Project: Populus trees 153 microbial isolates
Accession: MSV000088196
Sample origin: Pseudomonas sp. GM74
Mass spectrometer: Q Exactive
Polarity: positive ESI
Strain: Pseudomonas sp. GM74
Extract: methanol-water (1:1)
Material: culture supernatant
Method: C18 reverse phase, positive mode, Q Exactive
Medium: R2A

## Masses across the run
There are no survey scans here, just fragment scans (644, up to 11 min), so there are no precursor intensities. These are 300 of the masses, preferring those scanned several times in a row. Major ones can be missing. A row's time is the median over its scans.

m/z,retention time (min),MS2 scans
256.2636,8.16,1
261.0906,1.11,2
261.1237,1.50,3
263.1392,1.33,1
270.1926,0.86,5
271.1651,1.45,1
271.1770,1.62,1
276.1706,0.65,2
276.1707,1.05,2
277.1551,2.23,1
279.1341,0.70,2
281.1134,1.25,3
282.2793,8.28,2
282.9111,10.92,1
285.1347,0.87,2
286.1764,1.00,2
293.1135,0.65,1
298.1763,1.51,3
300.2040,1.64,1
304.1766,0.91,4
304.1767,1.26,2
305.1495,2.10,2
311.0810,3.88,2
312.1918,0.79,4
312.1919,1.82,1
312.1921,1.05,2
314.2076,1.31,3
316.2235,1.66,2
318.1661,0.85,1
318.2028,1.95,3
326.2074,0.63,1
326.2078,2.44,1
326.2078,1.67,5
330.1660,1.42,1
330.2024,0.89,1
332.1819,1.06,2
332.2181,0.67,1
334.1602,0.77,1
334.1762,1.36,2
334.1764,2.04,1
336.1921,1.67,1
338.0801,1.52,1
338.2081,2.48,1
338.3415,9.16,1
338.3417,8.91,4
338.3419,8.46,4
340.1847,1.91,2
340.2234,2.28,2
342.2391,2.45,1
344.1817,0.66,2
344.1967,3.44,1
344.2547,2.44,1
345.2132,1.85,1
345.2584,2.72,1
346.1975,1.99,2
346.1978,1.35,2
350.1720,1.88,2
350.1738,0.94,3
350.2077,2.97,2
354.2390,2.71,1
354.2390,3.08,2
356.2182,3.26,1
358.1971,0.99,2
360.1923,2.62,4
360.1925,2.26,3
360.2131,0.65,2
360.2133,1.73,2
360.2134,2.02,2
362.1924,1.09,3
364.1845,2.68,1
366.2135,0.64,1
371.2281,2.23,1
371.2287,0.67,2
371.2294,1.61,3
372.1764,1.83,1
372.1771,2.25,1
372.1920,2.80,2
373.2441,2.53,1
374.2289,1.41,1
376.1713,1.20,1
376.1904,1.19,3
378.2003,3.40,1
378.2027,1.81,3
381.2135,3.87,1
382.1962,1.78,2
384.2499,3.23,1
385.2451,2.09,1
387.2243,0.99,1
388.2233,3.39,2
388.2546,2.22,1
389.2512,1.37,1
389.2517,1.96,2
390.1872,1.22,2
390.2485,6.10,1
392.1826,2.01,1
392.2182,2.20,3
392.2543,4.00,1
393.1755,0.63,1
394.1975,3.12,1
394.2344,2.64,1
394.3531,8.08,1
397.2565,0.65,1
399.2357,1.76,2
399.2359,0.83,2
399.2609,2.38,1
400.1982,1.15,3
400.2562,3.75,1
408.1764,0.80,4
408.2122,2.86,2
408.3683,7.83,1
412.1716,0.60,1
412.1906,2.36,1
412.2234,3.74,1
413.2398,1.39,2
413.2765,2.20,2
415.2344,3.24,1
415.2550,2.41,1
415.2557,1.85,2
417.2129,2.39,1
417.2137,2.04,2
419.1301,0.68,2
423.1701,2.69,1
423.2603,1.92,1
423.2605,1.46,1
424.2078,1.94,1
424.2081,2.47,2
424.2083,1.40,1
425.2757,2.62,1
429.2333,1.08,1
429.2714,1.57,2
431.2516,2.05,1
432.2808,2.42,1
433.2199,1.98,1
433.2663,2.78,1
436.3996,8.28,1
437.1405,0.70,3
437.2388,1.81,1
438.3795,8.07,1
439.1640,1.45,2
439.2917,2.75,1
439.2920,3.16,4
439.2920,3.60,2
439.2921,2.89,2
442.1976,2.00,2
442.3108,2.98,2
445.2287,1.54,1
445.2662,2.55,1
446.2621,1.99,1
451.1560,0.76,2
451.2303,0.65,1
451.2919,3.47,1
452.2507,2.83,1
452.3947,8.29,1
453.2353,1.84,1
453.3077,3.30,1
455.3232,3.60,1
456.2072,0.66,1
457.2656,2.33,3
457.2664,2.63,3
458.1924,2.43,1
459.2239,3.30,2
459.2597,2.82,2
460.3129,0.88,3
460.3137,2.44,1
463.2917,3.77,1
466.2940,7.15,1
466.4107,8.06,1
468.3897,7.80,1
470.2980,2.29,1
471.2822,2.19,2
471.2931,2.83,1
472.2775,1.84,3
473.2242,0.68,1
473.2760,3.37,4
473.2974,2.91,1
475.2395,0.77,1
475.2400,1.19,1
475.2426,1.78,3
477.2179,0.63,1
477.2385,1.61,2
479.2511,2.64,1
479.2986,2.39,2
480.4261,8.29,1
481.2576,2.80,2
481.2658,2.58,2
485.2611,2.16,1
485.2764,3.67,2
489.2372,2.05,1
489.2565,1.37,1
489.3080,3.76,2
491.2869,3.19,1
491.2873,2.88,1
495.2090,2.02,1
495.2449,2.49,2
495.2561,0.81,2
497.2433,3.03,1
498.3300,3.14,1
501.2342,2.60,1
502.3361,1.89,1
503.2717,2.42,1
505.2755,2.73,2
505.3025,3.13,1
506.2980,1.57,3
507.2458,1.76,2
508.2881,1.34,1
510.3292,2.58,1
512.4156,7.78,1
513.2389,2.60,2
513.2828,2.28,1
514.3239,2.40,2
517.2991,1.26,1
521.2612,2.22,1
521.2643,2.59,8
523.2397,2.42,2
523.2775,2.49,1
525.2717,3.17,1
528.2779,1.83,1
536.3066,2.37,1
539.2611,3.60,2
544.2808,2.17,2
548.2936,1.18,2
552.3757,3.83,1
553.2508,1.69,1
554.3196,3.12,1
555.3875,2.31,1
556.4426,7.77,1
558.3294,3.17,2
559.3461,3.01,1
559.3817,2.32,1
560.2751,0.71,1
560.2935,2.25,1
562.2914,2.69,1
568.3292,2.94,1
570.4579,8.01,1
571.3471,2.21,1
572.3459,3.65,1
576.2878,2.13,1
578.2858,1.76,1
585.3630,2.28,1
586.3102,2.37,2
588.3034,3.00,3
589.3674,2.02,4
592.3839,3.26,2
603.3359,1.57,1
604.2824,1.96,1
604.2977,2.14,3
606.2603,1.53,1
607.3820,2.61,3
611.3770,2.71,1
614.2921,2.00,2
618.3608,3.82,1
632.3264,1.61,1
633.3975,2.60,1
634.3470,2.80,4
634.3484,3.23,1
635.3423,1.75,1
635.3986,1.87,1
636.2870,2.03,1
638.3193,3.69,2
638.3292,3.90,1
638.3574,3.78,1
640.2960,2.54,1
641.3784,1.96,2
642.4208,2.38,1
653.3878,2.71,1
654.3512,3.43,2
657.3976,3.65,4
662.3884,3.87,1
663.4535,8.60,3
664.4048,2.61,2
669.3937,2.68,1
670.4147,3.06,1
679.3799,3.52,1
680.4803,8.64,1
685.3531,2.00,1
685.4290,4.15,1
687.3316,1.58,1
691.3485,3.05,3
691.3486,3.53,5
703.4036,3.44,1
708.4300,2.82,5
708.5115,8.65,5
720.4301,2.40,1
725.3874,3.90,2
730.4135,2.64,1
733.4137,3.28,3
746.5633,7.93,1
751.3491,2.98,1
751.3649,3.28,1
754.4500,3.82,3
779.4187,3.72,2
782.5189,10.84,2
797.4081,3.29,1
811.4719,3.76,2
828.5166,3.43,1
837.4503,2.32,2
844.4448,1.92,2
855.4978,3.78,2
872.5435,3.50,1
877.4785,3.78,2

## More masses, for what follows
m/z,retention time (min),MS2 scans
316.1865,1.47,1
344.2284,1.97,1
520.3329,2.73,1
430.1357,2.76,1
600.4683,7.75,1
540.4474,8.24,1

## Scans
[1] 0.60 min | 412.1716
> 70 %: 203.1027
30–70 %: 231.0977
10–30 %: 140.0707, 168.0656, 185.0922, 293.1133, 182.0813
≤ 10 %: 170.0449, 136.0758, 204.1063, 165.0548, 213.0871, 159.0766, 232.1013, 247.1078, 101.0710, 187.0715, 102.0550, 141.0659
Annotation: [M+H]+ of C18H25N3O8; a weak lead is Thr-Glu-Tyr, CC(O)C(N)C(=O)NC(CCC(=O)O)C(=O)NC(Cc1ccc(O)cc1)C(=O)O or something close to it. Confidence 0.52.
Structure candidates for C18H25N3O8 [M+H]+, most likely first: Thr-Glu-Tyr, CC(O)C(N)C(=O)NC(CCC(=O)O)C(=O)NC(Cc1ccc(O)cc1)C(=O)O (0.25); none of these (0.75)
Annotated peaks: 136.0758: C8H10NO+; 140.0707: C7H10NO2+; 165.0548: C9H9O3+; 168.0656: C8H10NO3+; 170.0449: C7H8NO4+; 182.0813: C9H12NO3+; 185.0922: C8H13N2O3+; 203.1027: C8H15N2O4+; 231.0977: C9H15N2O5+ (C9H11NO3 lost); 293.1133: C14H17N2O5+ (C4H9NO3 lost)

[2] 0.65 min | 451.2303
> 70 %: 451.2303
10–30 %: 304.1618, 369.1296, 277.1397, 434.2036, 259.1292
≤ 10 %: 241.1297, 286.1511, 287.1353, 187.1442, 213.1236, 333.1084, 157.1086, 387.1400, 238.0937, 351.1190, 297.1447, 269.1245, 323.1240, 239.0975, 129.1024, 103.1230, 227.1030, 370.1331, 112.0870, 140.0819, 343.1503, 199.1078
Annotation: [M+H]+ of C20H30N6O6; a weak lead is Arg-Glu-Phe, NC(N)=NCCCC(N)C(=O)NC(CCC(=O)O)C(=O)NC(Cc1ccccc1)C(=O)O or something close to it. Confidence 0.52.
Structure candidates for C20H30N6O6 [M+H]+, most likely first: Arg-Glu-Phe, NC(N)=NCCCC(N)C(=O)NC(CCC(=O)O)C(=O)NC(Cc1ccccc1)C(=O)O (0.29); none of these (0.71)
Annotated peaks: 103.1230: C5H15N2+; 112.0870: C5H10N3+; 140.0819: C6H10N3O+; 157.1086: C6H13N4O+; 187.1442: C9H19N2O2+; 199.1078: C9H15N2O3+; 213.1236: C10H17N2O3+; 227.1030: C10H15N2O4+; 238.0937: C9H12N5O3+; 241.1297: C10H17N4O3+; 259.1292: C11H19N2O5+ (C9H12N4O lost); 269.1245: C11H17N4O4+ (C9H14N2O2 lost); 277.1397: C11H21N2O6+ (C9H10N4 lost); 286.1511: C11H20N5O4+ (C9H11NO2 lost); 287.1353: C11H19N4O5+ (C9H12N2O lost); 297.1447: C14H21N2O5+ (C6H10N4O lost); 304.1618: C11H22N5O5+ (C9H9NO lost); 323.1240: C15H19N2O6+ (C5H12N4 lost); 333.1084: C16H17N2O6+ (C4H14N4 lost); 343.1503: C13H21N5O6+•; 351.1190: C14H17N5O6+•; 434.2036: C20H28N5O6+ (NH3 lost); 451.2303: C20H31N6O6+ precursor

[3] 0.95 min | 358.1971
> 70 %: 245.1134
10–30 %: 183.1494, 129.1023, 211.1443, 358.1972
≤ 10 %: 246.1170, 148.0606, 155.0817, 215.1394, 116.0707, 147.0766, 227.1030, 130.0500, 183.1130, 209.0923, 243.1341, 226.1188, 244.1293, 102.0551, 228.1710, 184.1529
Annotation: [M+H]+ of C16H27N3O6; a weak lead is Ile-Pro-Glu, CCC(C)C(N)C(=O)N1CCCC1C(=O)NC(CCC(=O)O)C(=O)O or something close to it. Confidence 0.52.
Structure candidates for C16H27N3O6 [M+H]+, most likely first: Ile-Pro-Glu, CCC(C)C(N)C(=O)N1CCCC1C(=O)NC(CCC(=O)O)C(=O)O (0.16); Leu-Pro-Glu, CC(C)CC(N)C(=O)N1CCCC1C(=O)NC(CCC(=O)O)C(=O)O (0.10); none of these (0.74)
Annotated peaks: 116.0707: C5H10NO2+; 148.0606: C5H10NO4+; 155.0817: C7H11N2O2+; 183.1494: C10H19N2O+ (C6H9NO5 lost); 211.1443: C11H19N2O2+ (C5H9NO4 lost); 215.1394: C10H19N2O3+ (C6H9NO3 lost); 245.1134: C10H17N2O5+ (C6H11NO lost); 358.1972: C16H28N3O6+ precursor

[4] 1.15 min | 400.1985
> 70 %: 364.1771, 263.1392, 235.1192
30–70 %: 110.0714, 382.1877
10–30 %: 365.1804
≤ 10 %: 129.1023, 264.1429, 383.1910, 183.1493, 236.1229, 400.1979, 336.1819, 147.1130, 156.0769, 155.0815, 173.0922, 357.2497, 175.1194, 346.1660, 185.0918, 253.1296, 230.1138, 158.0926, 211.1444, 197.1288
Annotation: [M+H]+ of C20H25N5O4; a weak lead is NC(Cc1cnc[nH]1)C(=O)N1CCCC1C(=O)NC(Cc1ccccc1)C(=O)O or something close to it. Confidence 0.63. Likely class: Polypeptides.
Annotated peaks: 110.0714: C5H8N3+; 183.1493: C10H19N2O+; 235.1192: C11H15N4O2+ (C9H11NO2 lost); 263.1392: C14H19N2O3+ (C6H7N3O lost); 336.1819: C19H22N5O+ (CH2O2 + H2O lost); 364.1771: C20H22N5O2+ (2 H2O lost); 382.1877: C20H24N5O3+ (H2O lost); 400.1979: C20H26N5O4+ precursor

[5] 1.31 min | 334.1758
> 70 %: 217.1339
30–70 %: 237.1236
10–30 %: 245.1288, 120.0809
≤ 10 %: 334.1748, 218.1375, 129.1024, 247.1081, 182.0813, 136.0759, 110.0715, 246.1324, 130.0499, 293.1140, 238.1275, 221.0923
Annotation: [M+H]+ of C17H23N3O4; a weak lead is Pro-Phe-Ala, CC(NC(=O)C(Cc1ccccc1)NC(=O)C1CCCN1)C(=O)O or something close to it. Confidence 0.52. Likely class: Polypeptides.
Structure candidates for C17H23N3O4 [M+H]+, most likely first: Pro-Phe-Ala, CC(NC(=O)C(Cc1ccccc1)NC(=O)C1CCCN1)C(=O)O (0.35); none of these (0.65)
Annotated peaks: 217.1339: C13H17N2O+ (C4H7NO3 lost); 237.1236: C12H17N2O3+ (C5H7NO lost); 245.1288: C14H17N2O2+ (C3H7NO2 lost); 247.1081: C13H15N2O3+ (C4H9NO lost); 334.1748: C17H24N3O4+ precursor

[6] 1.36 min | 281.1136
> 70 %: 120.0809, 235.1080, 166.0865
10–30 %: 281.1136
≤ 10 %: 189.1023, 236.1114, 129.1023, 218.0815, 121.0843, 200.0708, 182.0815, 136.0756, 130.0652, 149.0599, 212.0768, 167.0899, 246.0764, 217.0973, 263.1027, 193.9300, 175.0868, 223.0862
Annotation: Formula C13H16N2O5, ion [M+H]+. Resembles Asp-Phe (NC(CC(=O)O)C(O)=NC(Cc1ccccc1)C(=O)O) but not peak for peak; possibly an isomer. Class: Carboxylic acids and derivatives.
Annotated peaks: 130.0652: C9H8N+ (C4H9NO5 lost); 149.0599: C9H9O2+ (C4H8N2O3 lost); 166.0865: C9H12NO2+ (C4H5NO3 lost); 175.0868: C10H11N2O+ (C3H6O4 lost); 200.0708: C12H10NO2+; 217.0973: C12H13N2O2+ (CH2O2 + H2O lost); 235.1080: C12H15N2O3+ (CH2O2 lost); 246.0764: C13H12NO4+ (H2O + NH3 lost); 281.1136: C13H17N2O5+ precursor

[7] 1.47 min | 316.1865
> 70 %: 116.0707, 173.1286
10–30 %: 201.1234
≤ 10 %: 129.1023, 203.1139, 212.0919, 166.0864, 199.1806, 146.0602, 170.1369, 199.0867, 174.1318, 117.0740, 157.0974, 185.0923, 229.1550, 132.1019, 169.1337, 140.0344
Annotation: [M+H]+ of C14H25N3O5; a weak lead is Leu-Ser-Pro, CC(C)CC(N)C(=O)NC(CO)C(=O)N1CCCC1C(=O)O or something close to it. Confidence 0.51. Likely class: Carboxylic acids and derivatives.
Annotated peaks: 116.0707: C5H10NO2+; 166.0864: C9H12NO2+ (C5H14N2O3 lost); 173.1286: C8H17N2O2+ (C6H9NO3 lost); 201.1234: C9H17N2O3+ (C5H9NO2 lost); 212.0919: C10H14NO4+ (C4H12N2O lost)

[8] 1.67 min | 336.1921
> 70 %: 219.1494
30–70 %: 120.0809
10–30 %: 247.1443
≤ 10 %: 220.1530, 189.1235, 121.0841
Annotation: [M+H]+ of C17H25N3O4; a weak lead is Phe-Val-Ala, CC(NC(=O)C(NC(=O)C(N)Cc1ccccc1)C(C)C)C(=O)O or something close to it. Confidence 0.51.
Structure candidates for C17H25N3O4 [M+H]+, most likely first: Phe-Val-Ala, CC(NC(=O)C(NC(=O)C(N)Cc1ccccc1)C(C)C)C(=O)O (0.35); none of these (0.65)
Annotated peaks: 189.1235: C8H17N2O3+ (C9H9NO lost); 219.1494: C13H19N2O+ (C4H7NO3 lost); 247.1443: C14H19N2O2+ (C3H7NO2 lost)

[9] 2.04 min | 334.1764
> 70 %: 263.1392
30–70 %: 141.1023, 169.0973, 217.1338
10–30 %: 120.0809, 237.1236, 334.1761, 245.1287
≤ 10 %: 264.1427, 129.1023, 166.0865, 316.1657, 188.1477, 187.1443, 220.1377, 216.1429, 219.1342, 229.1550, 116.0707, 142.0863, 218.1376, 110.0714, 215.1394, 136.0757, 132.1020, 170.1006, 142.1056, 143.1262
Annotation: [M+H]+ of C17H23N3O4; a weak lead is Ala-Pro-Phe, CC(N)C(=O)N1CCCC1C(=O)NC(Cc1ccccc1)C(=O)O or something close to it. Confidence 0.50.
Annotated peaks: 141.1023: C7H13N2O+ (C10H11NO3 lost); 166.0865: C9H12NO2+ (C8H12N2O2 lost); 169.0973: C8H13N2O2+ (C9H11NO2 lost); 187.1443: C9H19N2O2+ (C8H5NO2 lost); 217.1338: C13H17N2O+ (C4H7NO3 lost); 237.1236: C12H17N2O3+ (C5H7NO lost); 245.1287: C14H17N2O2+ (C3H7NO2 lost); 263.1392: C14H19N2O3+ (C3H5NO lost); 316.1657: C17H22N3O3+ (H2O lost); 334.1761: C17H24N3O4+ precursor

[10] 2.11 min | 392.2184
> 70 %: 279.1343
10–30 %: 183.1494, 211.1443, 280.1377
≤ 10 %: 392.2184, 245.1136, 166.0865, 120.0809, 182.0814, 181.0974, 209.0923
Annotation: [M+H]+ of C20H29N3O5; a weak lead is Ile-Pro-Tyr, CCC(C)C(N)C(=O)N1CCCC1C(=O)NC(Cc1ccc(O)cc1)C(=O)O or something close to it. Confidence 0.52.
Structure candidates for C20H29N3O5 [M+H]+, most likely first: Ile-Pro-Tyr, CCC(C)C(N)C(=O)N1CCCC1C(=O)NC(Cc1ccc(O)cc1)C(=O)O (0.16); Leu-Pro-Tyr, CC(C)CC(N)C(=O)N1CCCC1C(=O)NC(Cc1ccc(O)cc1)C(=O)O (0.11); none of these (0.73)
Annotated peaks: 183.1494: C10H19N2O+; 211.1443: C11H19N2O2+ (C9H11NO3 lost); 245.1136: C10H17N2O5+ (C10H13N lost); 279.1343: C14H19N2O4+ (C6H11NO lost); 392.2184: C20H30N3O5+ precursor

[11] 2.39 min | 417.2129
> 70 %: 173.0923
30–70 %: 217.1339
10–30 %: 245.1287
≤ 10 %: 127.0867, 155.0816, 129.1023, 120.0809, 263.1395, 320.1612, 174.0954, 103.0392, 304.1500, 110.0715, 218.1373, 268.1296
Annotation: [M+H]+ of C21H28N4O5; a weak lead is O=C(O)CNC(=O)C1CCCN1C(=O)C(Cc1ccccc1)NC(=O)C1CCCN1 or something close to it. Confidence 0.53.
Annotated peaks: 127.0867: C6H11N2O+; 155.0816: C7H11N2O2+; 173.0923: C7H13N2O3+; 217.1339: C13H17N2O+; 245.1287: C14H17N2O2+ (C7H12N2O3 lost); 263.1395: C14H19N2O3+ (C7H10N2O2 lost); 320.1612: C16H22N3O4+ (C5H7NO lost)

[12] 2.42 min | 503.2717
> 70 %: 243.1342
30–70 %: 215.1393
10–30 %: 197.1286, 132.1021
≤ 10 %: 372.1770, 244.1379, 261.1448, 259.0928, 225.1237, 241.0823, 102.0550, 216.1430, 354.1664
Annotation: [M+H]+ of C22H38N4O9; a weak lead is CC(C)CC(N)C(=O)NC(CCC(=O)O)C(=O)NC(CCC(=O)O)C(=O)NC(CC(C)C)C(=O)O or something close to it. Confidence 0.51. Likely class: Polypeptides.
Structure candidates for C22H38N4O9 [M+H]+, most likely first: CC(C)CC(N)C(=O)NC(CCC(=O)O)C(=O)NC(CCC(=O)O)C(=O)NC(CC(C)C)C(=O)O (0.16); none of these (0.84)
Annotated peaks: 132.1021: C6H14NO2+; 197.1286: C10H17N2O2+; 215.1393: C10H19N2O3+; 243.1342: C11H19N2O4+; 259.0928: C10H15N2O6+; 261.1448: C11H21N2O5+; 372.1770: C16H26N3O7+ (C6H13NO2 lost)

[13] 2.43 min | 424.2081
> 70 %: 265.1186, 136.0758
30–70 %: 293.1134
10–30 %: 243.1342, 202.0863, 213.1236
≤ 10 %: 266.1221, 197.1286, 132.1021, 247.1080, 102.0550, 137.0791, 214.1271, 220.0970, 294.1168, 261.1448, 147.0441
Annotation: [M+H]+ of C20H29N3O7; a weak lead is Tyr-Leu-Glu, CC(C)CC(NC(=O)C(N)Cc1ccc(O)cc1)C(=O)NC(CCC(=O)O)C(=O)O or something close to it. Confidence 0.51.
Annotated peaks: 132.1021: C6H14NO2+; 136.0758: C8H10NO+; 197.1286: C10H17N2O2+; 202.0863: C12H12NO2+; 213.1236: C10H17N2O3+; 243.1342: C11H19N2O4+ (C9H11NO3 lost); 265.1186: C13H17N2O4+ (C7H13NO3 lost); 293.1134: C14H17N2O5+ (C6H13NO2 lost)

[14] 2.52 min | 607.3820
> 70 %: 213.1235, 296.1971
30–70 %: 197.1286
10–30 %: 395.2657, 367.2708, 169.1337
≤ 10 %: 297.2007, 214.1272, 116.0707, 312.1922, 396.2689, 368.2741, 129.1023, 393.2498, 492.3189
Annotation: [M+H]+ of C30H50N6O7; a weak lead is CC(C)C(NC(=O)C1CCCN1)C(=O)NC(C(=O)NC(C(=O)N1CCCC1C(=O)N1CCCC1C(=O)O)C(C)C)C(C)C or something close to it. Confidence 0.65.
Annotated peaks: 116.0707: C5H10NO2+; 169.1337: C9H17N2O+; 197.1286: C10H17N2O2+; 213.1235: C10H17N2O3+; 296.1971: C15H26N3O3+; 395.2657: C20H35N4O4+

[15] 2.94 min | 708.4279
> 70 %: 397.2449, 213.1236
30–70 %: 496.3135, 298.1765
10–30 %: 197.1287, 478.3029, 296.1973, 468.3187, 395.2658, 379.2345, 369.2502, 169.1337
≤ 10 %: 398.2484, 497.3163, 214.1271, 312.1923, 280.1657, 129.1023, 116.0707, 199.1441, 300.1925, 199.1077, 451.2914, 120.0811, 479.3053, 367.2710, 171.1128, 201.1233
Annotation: Likely CC(C)C(NC(=O)C(NC(=O)C1CCCN1C(=O)C(N)C(C)O)C(C)C)C(=O)NC(C(=O)N1CCCC1C(=O)N1CCCC1C(=O)O)C(C)C or a close isomer (C34H57N7O9, [M+H]+). Confidence 0.80.
Annotated peaks: 116.0707: C5H10NO2+; 169.1337: C9H17N2O+; 171.1128: C8H15N2O2+; 197.1287: C10H17N2O2+; 199.1077: C9H15N2O3+; 199.1441: C10H19N2O2+; 201.1233: C9H17N2O3+; 213.1236: C10H17N2O3+; 280.1657: C14H22N3O3+; 296.1973: C15H26N3O3+; 298.1765: C14H24N3O4+; 367.2710: C19H35N4O3+; 369.2502: C18H33N4O4+; 496.3135: C24H42N5O6+

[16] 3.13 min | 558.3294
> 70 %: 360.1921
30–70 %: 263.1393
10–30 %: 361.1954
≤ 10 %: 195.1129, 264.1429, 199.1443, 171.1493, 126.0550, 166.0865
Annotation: Likely CC(C)C(N)C(=O)NC(C(=O)N1CCCC1C(=O)N1CCCC1C(=O)NC(Cc1ccccc1)C(=O)O)C(C)C or a close isomer (C29H43N5O6, [M+H]+). Confidence 0.78. Likely class: Polypeptides.
Annotated peaks: 195.1129: C10H15N2O2+; 263.1393: C14H19N2O3+; 360.1921: C19H26N3O4+ (C10H18N2O2 lost)

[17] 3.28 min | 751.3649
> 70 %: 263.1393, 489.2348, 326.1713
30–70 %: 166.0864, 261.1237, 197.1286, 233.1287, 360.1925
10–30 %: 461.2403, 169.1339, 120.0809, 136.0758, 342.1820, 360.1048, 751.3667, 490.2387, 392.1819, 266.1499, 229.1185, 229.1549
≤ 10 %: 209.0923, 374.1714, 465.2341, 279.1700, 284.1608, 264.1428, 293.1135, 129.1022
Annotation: Likely CC(C)C(NC(=O)C1CCCN1C(=O)C(N)Cc1ccc(O)cc1)C(=O)NC(CCC(=O)O)C(=O)N1CCCC1C(=O)NC(Cc1ccccc1)C(=O)O or a close isomer (C38H50N6O10, [M+H]+). Confidence 0.71. Likely class: Carboxylic acids and derivatives. A better scan would help confirm this.
Annotated peaks: 136.0758: C8H10NO+; 166.0864: C9H12NO2+; 169.1339: C9H17N2O+; 197.1286: C10H17N2O2+; 209.0923: C10H13N2O3+; 229.1185: C10H17N2O4+; 229.1549: C11H21N2O3+; 233.1287: C13H17N2O2+; 261.1237: C14H17N2O3+; 263.1393: C14H19N2O3+; 266.1499: C13H20N3O3+; 279.1700: C15H23N2O3+; 284.1608: C13H22N3O4+; 293.1135: C14H17N2O5+; 326.1713: C15H24N3O5+; 342.1820: C19H24N3O3+; 360.1048: C13H18N3O9+; 360.1925: C19H26N3O4+; 374.1714: C19H24N3O5+; 392.1819: C19H26N3O6+; 465.2341: C22H33N4O7+; 489.2348: C24H33N4O7+; 751.3667: C38H51N6O10+ precursor

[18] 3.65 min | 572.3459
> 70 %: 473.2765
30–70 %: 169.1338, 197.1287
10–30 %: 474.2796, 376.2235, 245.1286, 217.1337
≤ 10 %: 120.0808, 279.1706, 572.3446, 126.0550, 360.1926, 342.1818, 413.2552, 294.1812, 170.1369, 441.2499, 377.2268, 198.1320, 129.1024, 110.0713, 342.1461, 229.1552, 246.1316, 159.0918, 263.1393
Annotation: [M+H]+ of C30H45N5O6; a weak lead is CC(C)CC(NC(=O)C(Cc1ccccc1)NC(=O)C1CCCN1C(=O)C1CCCN1C(=O)C(N)C(C)C)C(=O)O or something close to it. Confidence 0.55. Likely class: Polypeptides.
Annotated peaks: 126.0550: C6H8NO2+; 169.1338: C9H17N2O+; 197.1287: C10H17N2O2+; 217.1337: C13H17N2O+; 245.1286: C14H17N2O2+; 279.1706: C15H23N2O3+; 294.1812: C15H24N3O3+; 342.1818: C19H24N3O3+; 360.1926: C19H26N3O4+; 376.2235: C20H30N3O4+ (C10H16N2O2 lost); 413.2552: C23H33N4O3+ (C7H13NO3 lost); 473.2765: C25H37N4O5+ (C5H9NO lost); 572.3446: C30H46N5O6+ precursor

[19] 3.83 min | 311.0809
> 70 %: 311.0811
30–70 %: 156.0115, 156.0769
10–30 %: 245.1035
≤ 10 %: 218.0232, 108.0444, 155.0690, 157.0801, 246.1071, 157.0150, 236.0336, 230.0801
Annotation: Neutral formula C12H14N4O4S ([M+H]+); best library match Sulfadimethoxine, SMILES O=S(=O)(Nc1cc(OC)nc(OC)n1)c1ccc(N)cc1.
Annotated peaks: 108.0444: C6H6NO+; 156.0115: C6H6NO2S+ (piece *S(=O)(=O)c1ccc(N)cc1); 156.0769: C6H10N3O2+ (piece *Nc1cc(OC)nc(OC)n1); 218.0232: C6H8N3O4S+ (piece *S(=O)(=O)Nc1cc(OC)nc(OC)n1); 245.1035: C12H13N4O2+ (H2O2S lost); 311.0811: C12H15N4O4S+ precursor

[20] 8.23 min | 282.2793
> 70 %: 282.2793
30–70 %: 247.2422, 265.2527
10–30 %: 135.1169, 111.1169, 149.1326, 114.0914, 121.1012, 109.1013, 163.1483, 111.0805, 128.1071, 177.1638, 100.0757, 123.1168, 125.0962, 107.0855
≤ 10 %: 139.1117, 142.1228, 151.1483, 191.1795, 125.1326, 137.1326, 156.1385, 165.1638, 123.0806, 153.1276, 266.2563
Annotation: A weak lead: FA 18:1 amide, C18H35NO, [M+H]+. Confidence 0.52.
Annotated peaks: 100.0757: C5H10NO+ (C13H26 lost); 107.0855: C8H11+; 109.1013: C8H13+ (C10H23NO lost); 111.0805: C7H11O+ (C11H25N lost); 111.1169: C8H15+ (C10H21NO lost); 114.0914: C6H12NO+ (C12H24 lost); 121.1012: C9H13+; 123.0806: C8H11O+; 123.1168: C9H15+ (C9H21NO lost); 125.0962: C8H13O+ (C10H23N lost); 125.1326: C9H17+ (C9H19NO lost); 128.1071: C7H14NO+ (C11H22 lost); 135.1169: C10H15+; 137.1326: C10H17+ (C8H19NO lost); 139.1117: C9H15O+ (C9H21N lost); 142.1228: C8H16NO+ (C10H20 lost); 149.1326: C11H17+; 151.1483: C11H19+ (C7H17NO lost); 153.1276: C10H17O+ (C8H19N lost); 156.1385: C9H18NO+ (C9H18 lost); 165.1638: C12H21+ (C6H15NO lost); 247.2422: C18H31+ (H2O + NH3 lost); 265.2527: C18H33O+ (NH3 lost); 282.2793: C18H36NO+ precursor

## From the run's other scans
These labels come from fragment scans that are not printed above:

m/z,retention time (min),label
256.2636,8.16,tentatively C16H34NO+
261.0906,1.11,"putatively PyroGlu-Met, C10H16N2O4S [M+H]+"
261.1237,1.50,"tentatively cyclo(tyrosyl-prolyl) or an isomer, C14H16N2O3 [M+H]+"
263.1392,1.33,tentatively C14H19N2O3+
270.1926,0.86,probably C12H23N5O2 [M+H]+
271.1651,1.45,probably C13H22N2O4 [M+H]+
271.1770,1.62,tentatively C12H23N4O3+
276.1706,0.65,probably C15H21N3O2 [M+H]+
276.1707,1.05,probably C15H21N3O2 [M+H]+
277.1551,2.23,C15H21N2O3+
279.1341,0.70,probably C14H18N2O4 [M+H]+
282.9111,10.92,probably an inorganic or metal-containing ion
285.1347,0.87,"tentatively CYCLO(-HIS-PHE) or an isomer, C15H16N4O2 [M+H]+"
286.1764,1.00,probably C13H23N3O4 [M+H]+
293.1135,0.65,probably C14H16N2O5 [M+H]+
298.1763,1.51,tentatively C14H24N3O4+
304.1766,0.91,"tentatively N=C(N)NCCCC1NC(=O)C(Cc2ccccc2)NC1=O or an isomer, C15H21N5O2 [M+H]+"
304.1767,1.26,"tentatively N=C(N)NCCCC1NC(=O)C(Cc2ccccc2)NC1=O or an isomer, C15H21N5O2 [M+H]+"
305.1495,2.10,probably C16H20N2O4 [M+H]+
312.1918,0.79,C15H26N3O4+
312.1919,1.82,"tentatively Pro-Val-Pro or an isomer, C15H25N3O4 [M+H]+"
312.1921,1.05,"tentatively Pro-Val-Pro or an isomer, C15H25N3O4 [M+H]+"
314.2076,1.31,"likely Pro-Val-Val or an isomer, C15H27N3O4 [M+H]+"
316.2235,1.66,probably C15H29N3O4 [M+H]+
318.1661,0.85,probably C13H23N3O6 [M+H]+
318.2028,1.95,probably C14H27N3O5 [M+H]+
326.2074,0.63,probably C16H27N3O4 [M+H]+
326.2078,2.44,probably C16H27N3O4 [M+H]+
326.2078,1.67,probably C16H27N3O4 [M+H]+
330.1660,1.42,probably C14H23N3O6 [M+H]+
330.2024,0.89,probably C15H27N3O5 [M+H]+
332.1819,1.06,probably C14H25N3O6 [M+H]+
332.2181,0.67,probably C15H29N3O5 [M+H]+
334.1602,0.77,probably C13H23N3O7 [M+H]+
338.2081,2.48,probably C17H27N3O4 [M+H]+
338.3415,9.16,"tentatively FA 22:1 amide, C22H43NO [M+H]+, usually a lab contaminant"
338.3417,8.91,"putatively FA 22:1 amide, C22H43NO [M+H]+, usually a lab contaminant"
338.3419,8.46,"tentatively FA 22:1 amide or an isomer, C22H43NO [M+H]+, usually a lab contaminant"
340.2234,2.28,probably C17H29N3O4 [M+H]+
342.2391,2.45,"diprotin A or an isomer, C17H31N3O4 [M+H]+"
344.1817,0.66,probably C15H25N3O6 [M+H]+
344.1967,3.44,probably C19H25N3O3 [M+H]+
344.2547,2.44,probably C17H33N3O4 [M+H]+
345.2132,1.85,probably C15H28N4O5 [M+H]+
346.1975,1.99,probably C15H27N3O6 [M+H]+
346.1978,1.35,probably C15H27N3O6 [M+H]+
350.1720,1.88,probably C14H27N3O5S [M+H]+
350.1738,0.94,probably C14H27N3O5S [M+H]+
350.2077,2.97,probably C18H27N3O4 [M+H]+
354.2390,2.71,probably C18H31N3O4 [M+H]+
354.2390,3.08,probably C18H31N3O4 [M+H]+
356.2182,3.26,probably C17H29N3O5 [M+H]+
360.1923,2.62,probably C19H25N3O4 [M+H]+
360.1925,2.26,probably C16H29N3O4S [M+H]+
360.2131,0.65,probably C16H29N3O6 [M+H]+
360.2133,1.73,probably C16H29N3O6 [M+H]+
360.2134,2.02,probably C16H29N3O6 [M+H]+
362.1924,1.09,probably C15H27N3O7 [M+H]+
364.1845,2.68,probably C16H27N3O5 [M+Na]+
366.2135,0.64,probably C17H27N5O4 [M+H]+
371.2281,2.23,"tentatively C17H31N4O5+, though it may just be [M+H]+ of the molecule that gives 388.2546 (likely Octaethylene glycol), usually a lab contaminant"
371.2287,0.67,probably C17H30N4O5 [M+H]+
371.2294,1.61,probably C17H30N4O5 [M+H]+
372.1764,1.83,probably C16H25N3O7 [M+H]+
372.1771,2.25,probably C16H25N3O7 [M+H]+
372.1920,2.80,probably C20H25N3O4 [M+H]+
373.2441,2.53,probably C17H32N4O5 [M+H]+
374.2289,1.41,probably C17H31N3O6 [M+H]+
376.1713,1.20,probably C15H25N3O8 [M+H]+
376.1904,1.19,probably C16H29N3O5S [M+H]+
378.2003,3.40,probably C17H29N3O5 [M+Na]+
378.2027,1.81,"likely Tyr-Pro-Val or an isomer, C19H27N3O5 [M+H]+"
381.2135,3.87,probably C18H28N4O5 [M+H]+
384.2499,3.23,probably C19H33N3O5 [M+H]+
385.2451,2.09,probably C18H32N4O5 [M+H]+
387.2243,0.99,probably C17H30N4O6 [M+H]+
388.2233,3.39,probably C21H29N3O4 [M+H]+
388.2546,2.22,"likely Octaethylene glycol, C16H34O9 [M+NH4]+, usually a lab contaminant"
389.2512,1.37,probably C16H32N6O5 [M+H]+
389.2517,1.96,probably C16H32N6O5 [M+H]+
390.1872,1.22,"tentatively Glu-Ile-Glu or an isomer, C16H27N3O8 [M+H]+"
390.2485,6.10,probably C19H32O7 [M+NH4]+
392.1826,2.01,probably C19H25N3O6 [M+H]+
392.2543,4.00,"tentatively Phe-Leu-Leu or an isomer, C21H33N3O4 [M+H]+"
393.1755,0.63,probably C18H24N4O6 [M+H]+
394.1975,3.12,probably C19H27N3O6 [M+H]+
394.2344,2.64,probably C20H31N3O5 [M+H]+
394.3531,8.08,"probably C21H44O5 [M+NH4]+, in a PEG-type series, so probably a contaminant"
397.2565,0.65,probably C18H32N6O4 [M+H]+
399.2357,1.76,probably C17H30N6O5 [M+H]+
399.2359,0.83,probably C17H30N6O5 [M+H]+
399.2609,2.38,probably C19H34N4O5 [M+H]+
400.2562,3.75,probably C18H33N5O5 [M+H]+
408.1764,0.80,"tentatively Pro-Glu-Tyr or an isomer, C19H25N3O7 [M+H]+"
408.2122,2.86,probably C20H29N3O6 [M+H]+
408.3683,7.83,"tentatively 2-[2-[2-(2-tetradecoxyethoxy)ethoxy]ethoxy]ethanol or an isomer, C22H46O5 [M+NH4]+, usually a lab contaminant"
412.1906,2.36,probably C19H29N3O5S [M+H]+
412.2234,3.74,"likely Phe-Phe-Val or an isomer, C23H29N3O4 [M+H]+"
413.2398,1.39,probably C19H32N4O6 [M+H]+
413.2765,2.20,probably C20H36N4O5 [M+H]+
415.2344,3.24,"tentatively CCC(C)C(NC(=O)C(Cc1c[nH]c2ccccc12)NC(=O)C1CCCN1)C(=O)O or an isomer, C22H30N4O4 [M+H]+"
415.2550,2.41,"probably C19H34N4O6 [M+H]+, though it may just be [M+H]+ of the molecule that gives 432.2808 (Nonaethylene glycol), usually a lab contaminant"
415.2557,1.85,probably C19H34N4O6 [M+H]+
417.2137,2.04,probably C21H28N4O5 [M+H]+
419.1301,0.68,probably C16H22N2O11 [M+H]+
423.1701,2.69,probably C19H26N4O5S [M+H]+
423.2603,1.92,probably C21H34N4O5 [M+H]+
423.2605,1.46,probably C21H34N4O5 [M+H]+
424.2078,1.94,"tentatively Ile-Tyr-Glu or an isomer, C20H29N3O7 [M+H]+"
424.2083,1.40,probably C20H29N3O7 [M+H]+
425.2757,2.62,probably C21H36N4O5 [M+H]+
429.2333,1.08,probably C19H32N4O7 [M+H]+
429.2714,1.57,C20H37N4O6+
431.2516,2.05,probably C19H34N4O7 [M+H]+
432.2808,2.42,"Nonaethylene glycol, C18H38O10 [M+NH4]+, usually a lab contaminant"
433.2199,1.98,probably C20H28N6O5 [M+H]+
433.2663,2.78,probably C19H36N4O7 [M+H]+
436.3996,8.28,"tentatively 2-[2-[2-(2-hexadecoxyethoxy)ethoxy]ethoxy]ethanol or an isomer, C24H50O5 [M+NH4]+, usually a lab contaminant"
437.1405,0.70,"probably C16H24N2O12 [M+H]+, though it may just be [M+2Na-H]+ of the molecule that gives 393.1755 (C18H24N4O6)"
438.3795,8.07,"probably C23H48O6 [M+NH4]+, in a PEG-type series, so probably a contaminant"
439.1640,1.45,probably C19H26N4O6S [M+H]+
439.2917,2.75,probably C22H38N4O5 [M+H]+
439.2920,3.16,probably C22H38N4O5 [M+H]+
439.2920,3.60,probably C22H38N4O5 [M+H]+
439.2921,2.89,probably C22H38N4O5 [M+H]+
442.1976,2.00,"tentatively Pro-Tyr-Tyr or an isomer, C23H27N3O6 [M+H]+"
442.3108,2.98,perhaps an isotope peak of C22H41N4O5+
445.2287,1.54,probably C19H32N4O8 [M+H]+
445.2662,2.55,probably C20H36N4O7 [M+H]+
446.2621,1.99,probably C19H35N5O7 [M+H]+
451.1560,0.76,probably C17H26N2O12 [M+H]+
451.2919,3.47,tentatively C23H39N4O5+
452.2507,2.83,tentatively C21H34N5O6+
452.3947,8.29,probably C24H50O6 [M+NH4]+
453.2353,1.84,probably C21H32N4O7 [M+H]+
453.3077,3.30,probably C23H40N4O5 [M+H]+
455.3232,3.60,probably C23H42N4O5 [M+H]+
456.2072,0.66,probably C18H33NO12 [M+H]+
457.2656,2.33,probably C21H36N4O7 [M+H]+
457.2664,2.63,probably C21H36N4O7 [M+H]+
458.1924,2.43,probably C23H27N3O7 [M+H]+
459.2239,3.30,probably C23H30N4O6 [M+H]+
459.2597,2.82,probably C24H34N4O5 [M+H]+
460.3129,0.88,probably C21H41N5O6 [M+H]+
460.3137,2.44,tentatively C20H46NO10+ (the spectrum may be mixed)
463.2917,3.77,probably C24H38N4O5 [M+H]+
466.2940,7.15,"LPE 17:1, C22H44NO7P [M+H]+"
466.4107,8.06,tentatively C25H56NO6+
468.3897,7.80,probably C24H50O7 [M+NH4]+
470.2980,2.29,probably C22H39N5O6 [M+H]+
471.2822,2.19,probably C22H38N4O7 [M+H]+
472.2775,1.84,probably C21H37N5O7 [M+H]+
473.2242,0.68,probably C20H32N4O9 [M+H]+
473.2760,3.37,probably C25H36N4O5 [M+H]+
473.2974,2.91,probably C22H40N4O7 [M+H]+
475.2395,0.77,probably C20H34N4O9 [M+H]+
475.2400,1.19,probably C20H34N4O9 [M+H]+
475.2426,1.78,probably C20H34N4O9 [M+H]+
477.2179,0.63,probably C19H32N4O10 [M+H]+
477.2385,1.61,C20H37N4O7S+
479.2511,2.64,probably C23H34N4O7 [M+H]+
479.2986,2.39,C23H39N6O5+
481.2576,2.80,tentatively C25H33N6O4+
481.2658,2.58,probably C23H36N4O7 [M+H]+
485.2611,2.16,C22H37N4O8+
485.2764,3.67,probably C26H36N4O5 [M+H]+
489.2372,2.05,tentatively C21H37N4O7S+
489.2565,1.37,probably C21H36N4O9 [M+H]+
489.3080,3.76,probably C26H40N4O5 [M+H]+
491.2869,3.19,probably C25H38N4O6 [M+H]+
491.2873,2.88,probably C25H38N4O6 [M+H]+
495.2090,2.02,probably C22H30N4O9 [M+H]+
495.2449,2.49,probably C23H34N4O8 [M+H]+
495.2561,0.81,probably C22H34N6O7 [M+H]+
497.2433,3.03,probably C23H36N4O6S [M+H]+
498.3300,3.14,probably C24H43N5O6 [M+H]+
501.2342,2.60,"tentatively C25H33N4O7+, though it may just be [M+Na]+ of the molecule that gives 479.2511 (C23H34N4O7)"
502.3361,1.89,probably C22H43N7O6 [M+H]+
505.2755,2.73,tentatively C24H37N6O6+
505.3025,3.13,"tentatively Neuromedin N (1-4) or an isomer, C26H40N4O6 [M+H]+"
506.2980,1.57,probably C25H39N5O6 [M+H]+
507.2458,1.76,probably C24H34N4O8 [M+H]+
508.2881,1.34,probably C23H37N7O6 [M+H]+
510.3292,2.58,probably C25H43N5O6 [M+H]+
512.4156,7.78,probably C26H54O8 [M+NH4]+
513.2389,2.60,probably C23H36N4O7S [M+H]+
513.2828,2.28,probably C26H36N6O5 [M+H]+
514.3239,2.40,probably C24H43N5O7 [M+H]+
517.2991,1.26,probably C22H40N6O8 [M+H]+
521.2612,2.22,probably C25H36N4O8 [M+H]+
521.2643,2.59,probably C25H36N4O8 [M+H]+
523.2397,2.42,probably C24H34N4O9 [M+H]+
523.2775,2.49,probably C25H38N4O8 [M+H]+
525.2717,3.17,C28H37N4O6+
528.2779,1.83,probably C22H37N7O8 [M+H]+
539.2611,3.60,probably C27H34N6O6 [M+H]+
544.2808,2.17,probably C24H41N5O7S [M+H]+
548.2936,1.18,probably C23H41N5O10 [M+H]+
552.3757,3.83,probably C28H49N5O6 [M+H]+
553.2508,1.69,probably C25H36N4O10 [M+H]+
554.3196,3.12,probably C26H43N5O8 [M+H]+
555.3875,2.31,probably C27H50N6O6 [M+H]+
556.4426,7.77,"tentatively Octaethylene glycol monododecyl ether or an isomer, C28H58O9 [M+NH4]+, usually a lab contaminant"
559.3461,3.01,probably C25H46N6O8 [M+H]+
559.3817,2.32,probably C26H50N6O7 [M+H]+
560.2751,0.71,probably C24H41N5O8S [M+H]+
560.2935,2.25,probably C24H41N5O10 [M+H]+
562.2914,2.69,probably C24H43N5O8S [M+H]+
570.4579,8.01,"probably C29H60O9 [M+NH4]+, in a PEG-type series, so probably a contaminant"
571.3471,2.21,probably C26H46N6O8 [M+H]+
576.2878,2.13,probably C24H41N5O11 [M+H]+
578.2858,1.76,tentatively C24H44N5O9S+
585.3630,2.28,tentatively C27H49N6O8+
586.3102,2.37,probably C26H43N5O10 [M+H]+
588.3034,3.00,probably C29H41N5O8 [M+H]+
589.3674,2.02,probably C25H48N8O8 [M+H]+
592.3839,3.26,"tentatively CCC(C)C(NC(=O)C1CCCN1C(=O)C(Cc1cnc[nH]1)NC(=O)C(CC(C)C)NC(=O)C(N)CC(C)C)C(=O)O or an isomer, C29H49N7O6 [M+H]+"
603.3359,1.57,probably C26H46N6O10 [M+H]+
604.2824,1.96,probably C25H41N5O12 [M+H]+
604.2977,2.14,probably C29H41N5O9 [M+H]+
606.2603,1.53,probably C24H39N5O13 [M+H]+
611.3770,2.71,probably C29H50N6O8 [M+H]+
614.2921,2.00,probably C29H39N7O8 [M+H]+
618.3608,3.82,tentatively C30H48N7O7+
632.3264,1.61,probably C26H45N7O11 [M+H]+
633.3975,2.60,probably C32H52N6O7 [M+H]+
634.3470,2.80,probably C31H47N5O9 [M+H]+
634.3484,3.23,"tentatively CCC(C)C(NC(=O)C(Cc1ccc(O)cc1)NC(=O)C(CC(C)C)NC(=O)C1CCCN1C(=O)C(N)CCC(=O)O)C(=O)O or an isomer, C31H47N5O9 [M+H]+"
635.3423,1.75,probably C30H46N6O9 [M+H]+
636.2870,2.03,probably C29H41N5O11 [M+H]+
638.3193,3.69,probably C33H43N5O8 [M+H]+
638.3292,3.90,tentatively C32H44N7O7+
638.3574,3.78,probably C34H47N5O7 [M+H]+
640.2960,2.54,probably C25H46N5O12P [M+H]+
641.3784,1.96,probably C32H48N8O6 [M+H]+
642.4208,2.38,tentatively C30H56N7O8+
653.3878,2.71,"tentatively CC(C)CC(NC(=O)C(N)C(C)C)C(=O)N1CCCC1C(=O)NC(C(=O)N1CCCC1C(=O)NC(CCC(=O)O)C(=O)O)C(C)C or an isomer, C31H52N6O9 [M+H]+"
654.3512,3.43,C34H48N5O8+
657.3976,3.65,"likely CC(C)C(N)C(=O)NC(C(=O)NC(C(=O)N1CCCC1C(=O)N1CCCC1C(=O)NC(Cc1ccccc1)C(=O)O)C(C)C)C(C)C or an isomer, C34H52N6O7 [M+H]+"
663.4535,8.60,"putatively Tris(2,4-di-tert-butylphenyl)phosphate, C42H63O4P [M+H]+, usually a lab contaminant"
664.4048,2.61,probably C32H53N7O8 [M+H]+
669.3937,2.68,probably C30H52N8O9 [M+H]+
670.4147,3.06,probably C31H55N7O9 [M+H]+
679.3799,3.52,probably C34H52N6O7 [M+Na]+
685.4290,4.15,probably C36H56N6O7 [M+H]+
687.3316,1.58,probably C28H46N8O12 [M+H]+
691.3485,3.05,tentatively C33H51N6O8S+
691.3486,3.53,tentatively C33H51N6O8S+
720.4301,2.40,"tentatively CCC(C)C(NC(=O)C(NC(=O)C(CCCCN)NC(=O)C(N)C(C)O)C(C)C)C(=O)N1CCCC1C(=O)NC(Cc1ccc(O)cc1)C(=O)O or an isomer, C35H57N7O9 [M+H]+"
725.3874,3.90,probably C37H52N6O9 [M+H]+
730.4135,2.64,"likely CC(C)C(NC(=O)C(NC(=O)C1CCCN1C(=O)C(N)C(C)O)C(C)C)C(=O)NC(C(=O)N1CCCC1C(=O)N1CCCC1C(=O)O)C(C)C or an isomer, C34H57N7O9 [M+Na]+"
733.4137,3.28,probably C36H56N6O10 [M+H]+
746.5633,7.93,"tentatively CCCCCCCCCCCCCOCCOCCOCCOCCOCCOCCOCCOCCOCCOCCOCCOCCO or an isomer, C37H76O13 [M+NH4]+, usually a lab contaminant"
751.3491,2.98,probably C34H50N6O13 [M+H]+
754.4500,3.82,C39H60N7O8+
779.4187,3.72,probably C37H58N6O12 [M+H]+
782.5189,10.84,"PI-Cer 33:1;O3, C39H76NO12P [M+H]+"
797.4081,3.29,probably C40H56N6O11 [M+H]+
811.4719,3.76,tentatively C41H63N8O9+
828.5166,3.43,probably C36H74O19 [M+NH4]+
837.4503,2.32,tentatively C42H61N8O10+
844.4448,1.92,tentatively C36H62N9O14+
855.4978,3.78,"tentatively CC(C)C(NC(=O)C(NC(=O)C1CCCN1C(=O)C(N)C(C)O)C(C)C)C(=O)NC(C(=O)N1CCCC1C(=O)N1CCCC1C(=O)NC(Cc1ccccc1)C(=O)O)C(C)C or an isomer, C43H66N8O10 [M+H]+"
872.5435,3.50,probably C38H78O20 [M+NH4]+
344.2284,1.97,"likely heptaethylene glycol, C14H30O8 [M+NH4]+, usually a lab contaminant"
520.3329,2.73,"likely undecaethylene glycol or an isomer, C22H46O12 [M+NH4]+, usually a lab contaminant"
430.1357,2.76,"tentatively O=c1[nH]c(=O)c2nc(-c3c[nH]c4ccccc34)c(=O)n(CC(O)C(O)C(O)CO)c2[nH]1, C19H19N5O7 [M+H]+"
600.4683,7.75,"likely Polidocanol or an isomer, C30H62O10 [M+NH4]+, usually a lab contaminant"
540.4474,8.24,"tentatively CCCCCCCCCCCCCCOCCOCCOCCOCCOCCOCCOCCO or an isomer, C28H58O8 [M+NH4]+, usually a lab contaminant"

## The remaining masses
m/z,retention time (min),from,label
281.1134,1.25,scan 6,"tentatively Asp-Phe or an isomer, C13H16N2O5 [M+H]+"
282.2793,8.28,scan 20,"tentatively FA 18:1 amide, C18H35NO [M+H]+, usually a lab contaminant"
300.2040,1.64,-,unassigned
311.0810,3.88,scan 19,"putatively Sulfadimethoxine, C12H14N4O4S [M+H]+, often an added standard"
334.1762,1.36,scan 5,"tentatively Pro-Phe-Ala or an isomer, C17H23N3O4 [M+H]+"
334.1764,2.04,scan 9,"tentatively Ala-Pro-Phe or an isomer, C17H23N3O4 [M+H]+"
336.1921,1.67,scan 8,"tentatively Phe-Val-Ala or an isomer, C17H25N3O4 [M+H]+"
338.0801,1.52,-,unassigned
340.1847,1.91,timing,probably [M+Na]+ of the molecule that gives 318.2028 (C14H27N3O5)
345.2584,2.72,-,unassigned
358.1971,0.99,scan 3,"tentatively Ile-Pro-Glu or an isomer, C16H27N3O6 [M+H]+"
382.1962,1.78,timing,probably [M+Na]+ of the molecule that gives 360.2133 (C16H29N3O6)
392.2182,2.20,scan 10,"tentatively Ile-Pro-Tyr or an isomer, C20H29N3O5 [M+H]+"
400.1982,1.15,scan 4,"tentatively NC(Cc1cnc[nH]1)C(=O)N1CCCC1C(=O)NC(Cc1ccccc1)C(=O)O or an isomer, C20H25N5O4 [M+H]+"
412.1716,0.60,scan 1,"tentatively Thr-Glu-Tyr or an isomer, C18H25N3O8 [M+H]+"
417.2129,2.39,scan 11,"tentatively O=C(O)CNC(=O)C1CCCN1C(=O)C(Cc1ccccc1)NC(=O)C1CCCN1 or an isomer, C21H28N4O5 [M+H]+"
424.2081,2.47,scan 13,"tentatively Tyr-Leu-Glu or an isomer, C20H29N3O7 [M+H]+"
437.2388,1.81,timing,probably [M+Na]+ of the molecule that gives 415.2557 (C19H34N4O6)
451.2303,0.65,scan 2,"tentatively Arg-Glu-Phe or an isomer, C20H30N6O6 [M+H]+"
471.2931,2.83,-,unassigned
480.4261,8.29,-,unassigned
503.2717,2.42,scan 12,"tentatively CC(C)CC(N)C(=O)NC(CCC(=O)O)C(=O)NC(CCC(=O)O)C(=O)NC(CC(C)C)C(=O)O or an isomer, C22H38N4O9 [M+H]+"
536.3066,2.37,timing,probably [M+Na]+ of the molecule that gives 514.3239 (C24H43N5O7)
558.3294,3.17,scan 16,"likely CC(C)C(N)C(=O)NC(C(=O)N1CCCC1C(=O)N1CCCC1C(=O)NC(Cc1ccccc1)C(=O)O)C(C)C or an isomer, C29H43N5O6 [M+H]+"
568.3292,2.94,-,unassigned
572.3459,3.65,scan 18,"tentatively CC(C)CC(NC(=O)C(Cc1ccccc1)NC(=O)C1CCCN1C(=O)C1CCCN1C(=O)C(N)C(C)C)C(=O)O or an isomer, C30H45N5O6 [M+H]+"
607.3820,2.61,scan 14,"tentatively CC(C)C(NC(=O)C1CCCN1)C(=O)NC(C(=O)NC(C(=O)N1CCCC1C(=O)N1CCCC1C(=O)O)C(C)C)C(C)C or an isomer, C30H50N6O7 [M+H]+"
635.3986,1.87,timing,probably [2M+H]+ of the molecule that gives 318.2028 (C14H27N3O5)
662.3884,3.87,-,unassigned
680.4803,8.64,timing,"probably [M+NH4]+ of the molecule that gives 663.4535 (putatively Tris(2,4-di-tert-butylphenyl)phosphate), usually a lab contaminant"
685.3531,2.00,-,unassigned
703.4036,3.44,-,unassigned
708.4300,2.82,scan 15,"likely CC(C)C(NC(=O)C(NC(=O)C1CCCN1C(=O)C(N)C(C)O)C(C)C)C(=O)NC(C(=O)N1CCCC1C(=O)N1CCCC1C(=O)O)C(C)C or an isomer, C34H57N7O9 [M+H]+"
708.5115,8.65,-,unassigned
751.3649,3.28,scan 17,"likely CC(C)C(NC(=O)C1CCCN1C(=O)C(N)Cc1ccc(O)cc1)C(=O)NC(CCC(=O)O)C(=O)N1CCCC1C(=O)NC(Cc1ccccc1)C(=O)O or an isomer, C38H50N6O10 [M+H]+"
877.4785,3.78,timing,probably [M+Na]+ of the molecule that gives 855.4978 (C43H66N8O10)
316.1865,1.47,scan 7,"tentatively Leu-Ser-Pro or an isomer, C14H25N3O5 [M+H]+"

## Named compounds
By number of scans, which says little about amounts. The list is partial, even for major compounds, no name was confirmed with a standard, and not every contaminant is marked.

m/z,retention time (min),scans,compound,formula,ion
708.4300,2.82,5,likely CC(C)C(NC(=O)C(NC(=O)C1CCCN1C(=O)C(N)C(C)O)C(C)C)C(=O)NC(C(=O)N1CCCC1C(=O)N1CCCC1C(=O)O)C(C)C or an isomer,C34H57N7O9,[M+H]+
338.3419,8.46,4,"tentatively FA 22:1 amide or an isomer, usually a lab contaminant",C22H43NO,[M+H]+
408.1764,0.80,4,tentatively Pro-Glu-Tyr or an isomer,C19H25N3O7,[M+H]+
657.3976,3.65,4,likely CC(C)C(N)C(=O)NC(C(=O)NC(C(=O)N1CCCC1C(=O)N1CCCC1C(=O)NC(Cc1ccccc1)C(=O)O)C(C)C)C(C)C or an isomer,C34H52N6O7,[M+H]+
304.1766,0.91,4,tentatively N=C(N)NCCCC1NC(=O)C(Cc2ccccc2)NC1=O or an isomer,C15H21N5O2,[M+H]+
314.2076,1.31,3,likely Pro-Val-Val or an isomer,C15H27N3O4,[M+H]+
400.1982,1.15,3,tentatively NC(Cc1cnc[nH]1)C(=O)N1CCCC1C(=O)NC(Cc1ccccc1)C(=O)O or an isomer,C20H25N5O4,[M+H]+
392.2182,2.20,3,tentatively Ile-Pro-Tyr or an isomer,C20H29N3O5,[M+H]+
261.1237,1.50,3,tentatively cyclo(tyrosyl-prolyl) or an isomer,C14H16N2O3,[M+H]+
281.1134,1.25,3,tentatively Asp-Phe or an isomer,C13H16N2O5,[M+H]+
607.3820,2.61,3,tentatively CC(C)C(NC(=O)C1CCCN1)C(=O)NC(C(=O)NC(C(=O)N1CCCC1C(=O)N1CCCC1C(=O)O)C(C)C)C(C)C or an isomer,C30H50N6O7,[M+H]+
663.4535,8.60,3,"putatively Tris(2,4-di-tert-butylphenyl)phosphate, usually a lab contaminant",C42H63O4P,[M+H]+
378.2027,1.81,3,likely Tyr-Pro-Val or an isomer,C19H27N3O5,[M+H]+
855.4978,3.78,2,tentatively CC(C)C(NC(=O)C(NC(=O)C1CCCN1C(=O)C(N)C(C)O)C(C)C)C(=O)NC(C(=O)N1CCCC1C(=O)N1CCCC1C(=O)NC(Cc1ccccc1)C(=O)O)C(C)C or an isomer,C43H66N8O10,[M+H]+
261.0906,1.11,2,putatively PyroGlu-Met,C10H16N2O4S,[M+H]+
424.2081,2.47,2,tentatively Tyr-Leu-Glu or an isomer,C20H29N3O7,[M+H]+
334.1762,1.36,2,tentatively Pro-Phe-Ala or an isomer,C17H23N3O4,[M+H]+
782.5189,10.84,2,PI-Cer 33:1;O3,C39H76NO12P,[M+H]+
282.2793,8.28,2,"tentatively FA 18:1 amide, usually a lab contaminant",C18H35NO,[M+H]+
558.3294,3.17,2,likely CC(C)C(N)C(=O)NC(C(=O)N1CCCC1C(=O)N1CCCC1C(=O)NC(Cc1ccccc1)C(=O)O)C(C)C or an isomer,C29H43N5O6,[M+H]+
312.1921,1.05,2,tentatively Pro-Val-Pro or an isomer,C15H25N3O4,[M+H]+
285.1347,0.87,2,tentatively CYCLO(-HIS-PHE) or an isomer,C15H16N4O2,[M+H]+
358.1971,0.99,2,tentatively Ile-Pro-Glu or an isomer,C16H27N3O6,[M+H]+
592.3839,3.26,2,tentatively CCC(C)C(NC(=O)C1CCCN1C(=O)C(Cc1cnc[nH]1)NC(=O)C(CC(C)C)NC(=O)C(N)CC(C)C)C(=O)O or an isomer,C29H49N7O6,[M+H]+
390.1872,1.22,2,tentatively Glu-Ile-Glu or an isomer,C16H27N3O8,[M+H]+
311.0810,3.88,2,"putatively Sulfadimethoxine, often an added standard",C12H14N4O4S,[M+H]+
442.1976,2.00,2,tentatively Pro-Tyr-Tyr or an isomer,C23H27N3O6,[M+H]+
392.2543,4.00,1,tentatively Phe-Leu-Leu or an isomer,C21H33N3O4,[M+H]+
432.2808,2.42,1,"Nonaethylene glycol, usually a lab contaminant",C18H38O10,[M+NH4]+
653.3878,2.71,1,tentatively CC(C)CC(NC(=O)C(N)C(C)C)C(=O)N1CCCC1C(=O)NC(C(=O)N1CCCC1C(=O)NC(CCC(=O)O)C(=O)O)C(C)C or an isomer,C31H52N6O9,[M+H]+
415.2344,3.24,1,tentatively CCC(C)C(NC(=O)C(Cc1c[nH]c2ccccc12)NC(=O)C1CCCN1)C(=O)O or an isomer,C22H30N4O4,[M+H]+
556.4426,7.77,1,"tentatively Octaethylene glycol monododecyl ether or an isomer, usually a lab contaminant",C28H58O9,[M+NH4]+
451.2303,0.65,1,tentatively Arg-Glu-Phe or an isomer,C20H30N6O6,[M+H]+
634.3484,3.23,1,tentatively CCC(C)C(NC(=O)C(Cc1ccc(O)cc1)NC(=O)C(CC(C)C)NC(=O)C1CCCN1C(=O)C(N)CCC(=O)O)C(=O)O or an isomer,C31H47N5O9,[M+H]+
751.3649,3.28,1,likely CC(C)C(NC(=O)C1CCCN1C(=O)C(N)Cc1ccc(O)cc1)C(=O)NC(CCC(=O)O)C(=O)N1CCCC1C(=O)NC(Cc1ccccc1)C(=O)O or an isomer,C38H50N6O10,[M+H]+
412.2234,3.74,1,likely Phe-Phe-Val or an isomer,C23H29N3O4,[M+H]+
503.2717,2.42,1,tentatively CC(C)CC(N)C(=O)NC(CCC(=O)O)C(=O)NC(CCC(=O)O)C(=O)NC(CC(C)C)C(=O)O or an isomer,C22H38N4O9,[M+H]+
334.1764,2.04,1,tentatively Ala-Pro-Phe or an isomer,C17H23N3O4,[M+H]+
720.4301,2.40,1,tentatively CCC(C)C(NC(=O)C(NC(=O)C(CCCCN)NC(=O)C(N)C(C)O)C(C)C)C(=O)N1CCCC1C(=O)NC(Cc1ccc(O)cc1)C(=O)O or an isomer,C35H57N7O9,[M+H]+
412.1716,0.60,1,tentatively Thr-Glu-Tyr or an isomer,C18H25N3O8,[M+H]+
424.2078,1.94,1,tentatively Ile-Tyr-Glu or an isomer,C20H29N3O7,[M+H]+
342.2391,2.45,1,diprotin A or an isomer,C17H31N3O4,[M+H]+
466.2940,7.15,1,LPE 17:1,C22H44NO7P,[M+H]+
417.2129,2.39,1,tentatively O=C(O)CNC(=O)C1CCCN1C(=O)C(Cc1ccccc1)NC(=O)C1CCCN1 or an isomer,C21H28N4O5,[M+H]+
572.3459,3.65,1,tentatively CC(C)CC(NC(=O)C(Cc1ccccc1)NC(=O)C1CCCN1C(=O)C1CCCN1C(=O)C(N)C(C)C)C(=O)O or an isomer,C30H45N5O6,[M+H]+
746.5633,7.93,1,"tentatively CCCCCCCCCCCCCOCCOCCOCCOCCOCCOCCOCCOCCOCCOCCOCCOCCO or an isomer, usually a lab contaminant",C37H76O13,[M+NH4]+
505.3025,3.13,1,tentatively Neuromedin N (1-4) or an isomer,C26H40N4O6,[M+H]+
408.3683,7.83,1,"tentatively 2-[2-[2-(2-tetradecoxyethoxy)ethoxy]ethoxy]ethanol or an isomer, usually a lab contaminant",C22H46O5,[M+NH4]+
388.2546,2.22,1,"likely Octaethylene glycol, usually a lab contaminant",C16H34O9,[M+NH4]+
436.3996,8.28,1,"tentatively 2-[2-[2-(2-hexadecoxyethoxy)ethoxy]ethoxy]ethanol or an isomer, usually a lab contaminant",C24H50O5,[M+NH4]+
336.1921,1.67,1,tentatively Phe-Val-Ala or an isomer,C17H25N3O4,[M+H]+
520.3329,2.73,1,"likely undecaethylene glycol or an isomer, usually a lab contaminant",C22H46O12,[M+NH4]+
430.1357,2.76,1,tentatively O=c1[nH]c(=O)c2nc(-c3c[nH]c4ccccc34)c(=O)n(CC(O)C(O)C(O)CO)c2[nH]1,C19H19N5O7,[M+H]+
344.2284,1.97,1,"likely heptaethylene glycol, usually a lab contaminant",C14H30O8,[M+NH4]+
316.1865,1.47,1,tentatively Leu-Ser-Pro or an isomer,C14H25N3O5,[M+H]+
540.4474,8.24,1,"tentatively CCCCCCCCCCCCCCOCCOCCOCCOCCOCCOCCOCCO or an isomer, usually a lab contaminant",C28H58O8,[M+NH4]+
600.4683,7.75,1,"likely Polidocanol or an isomer, usually a lab contaminant",C30H62O10,[M+NH4]+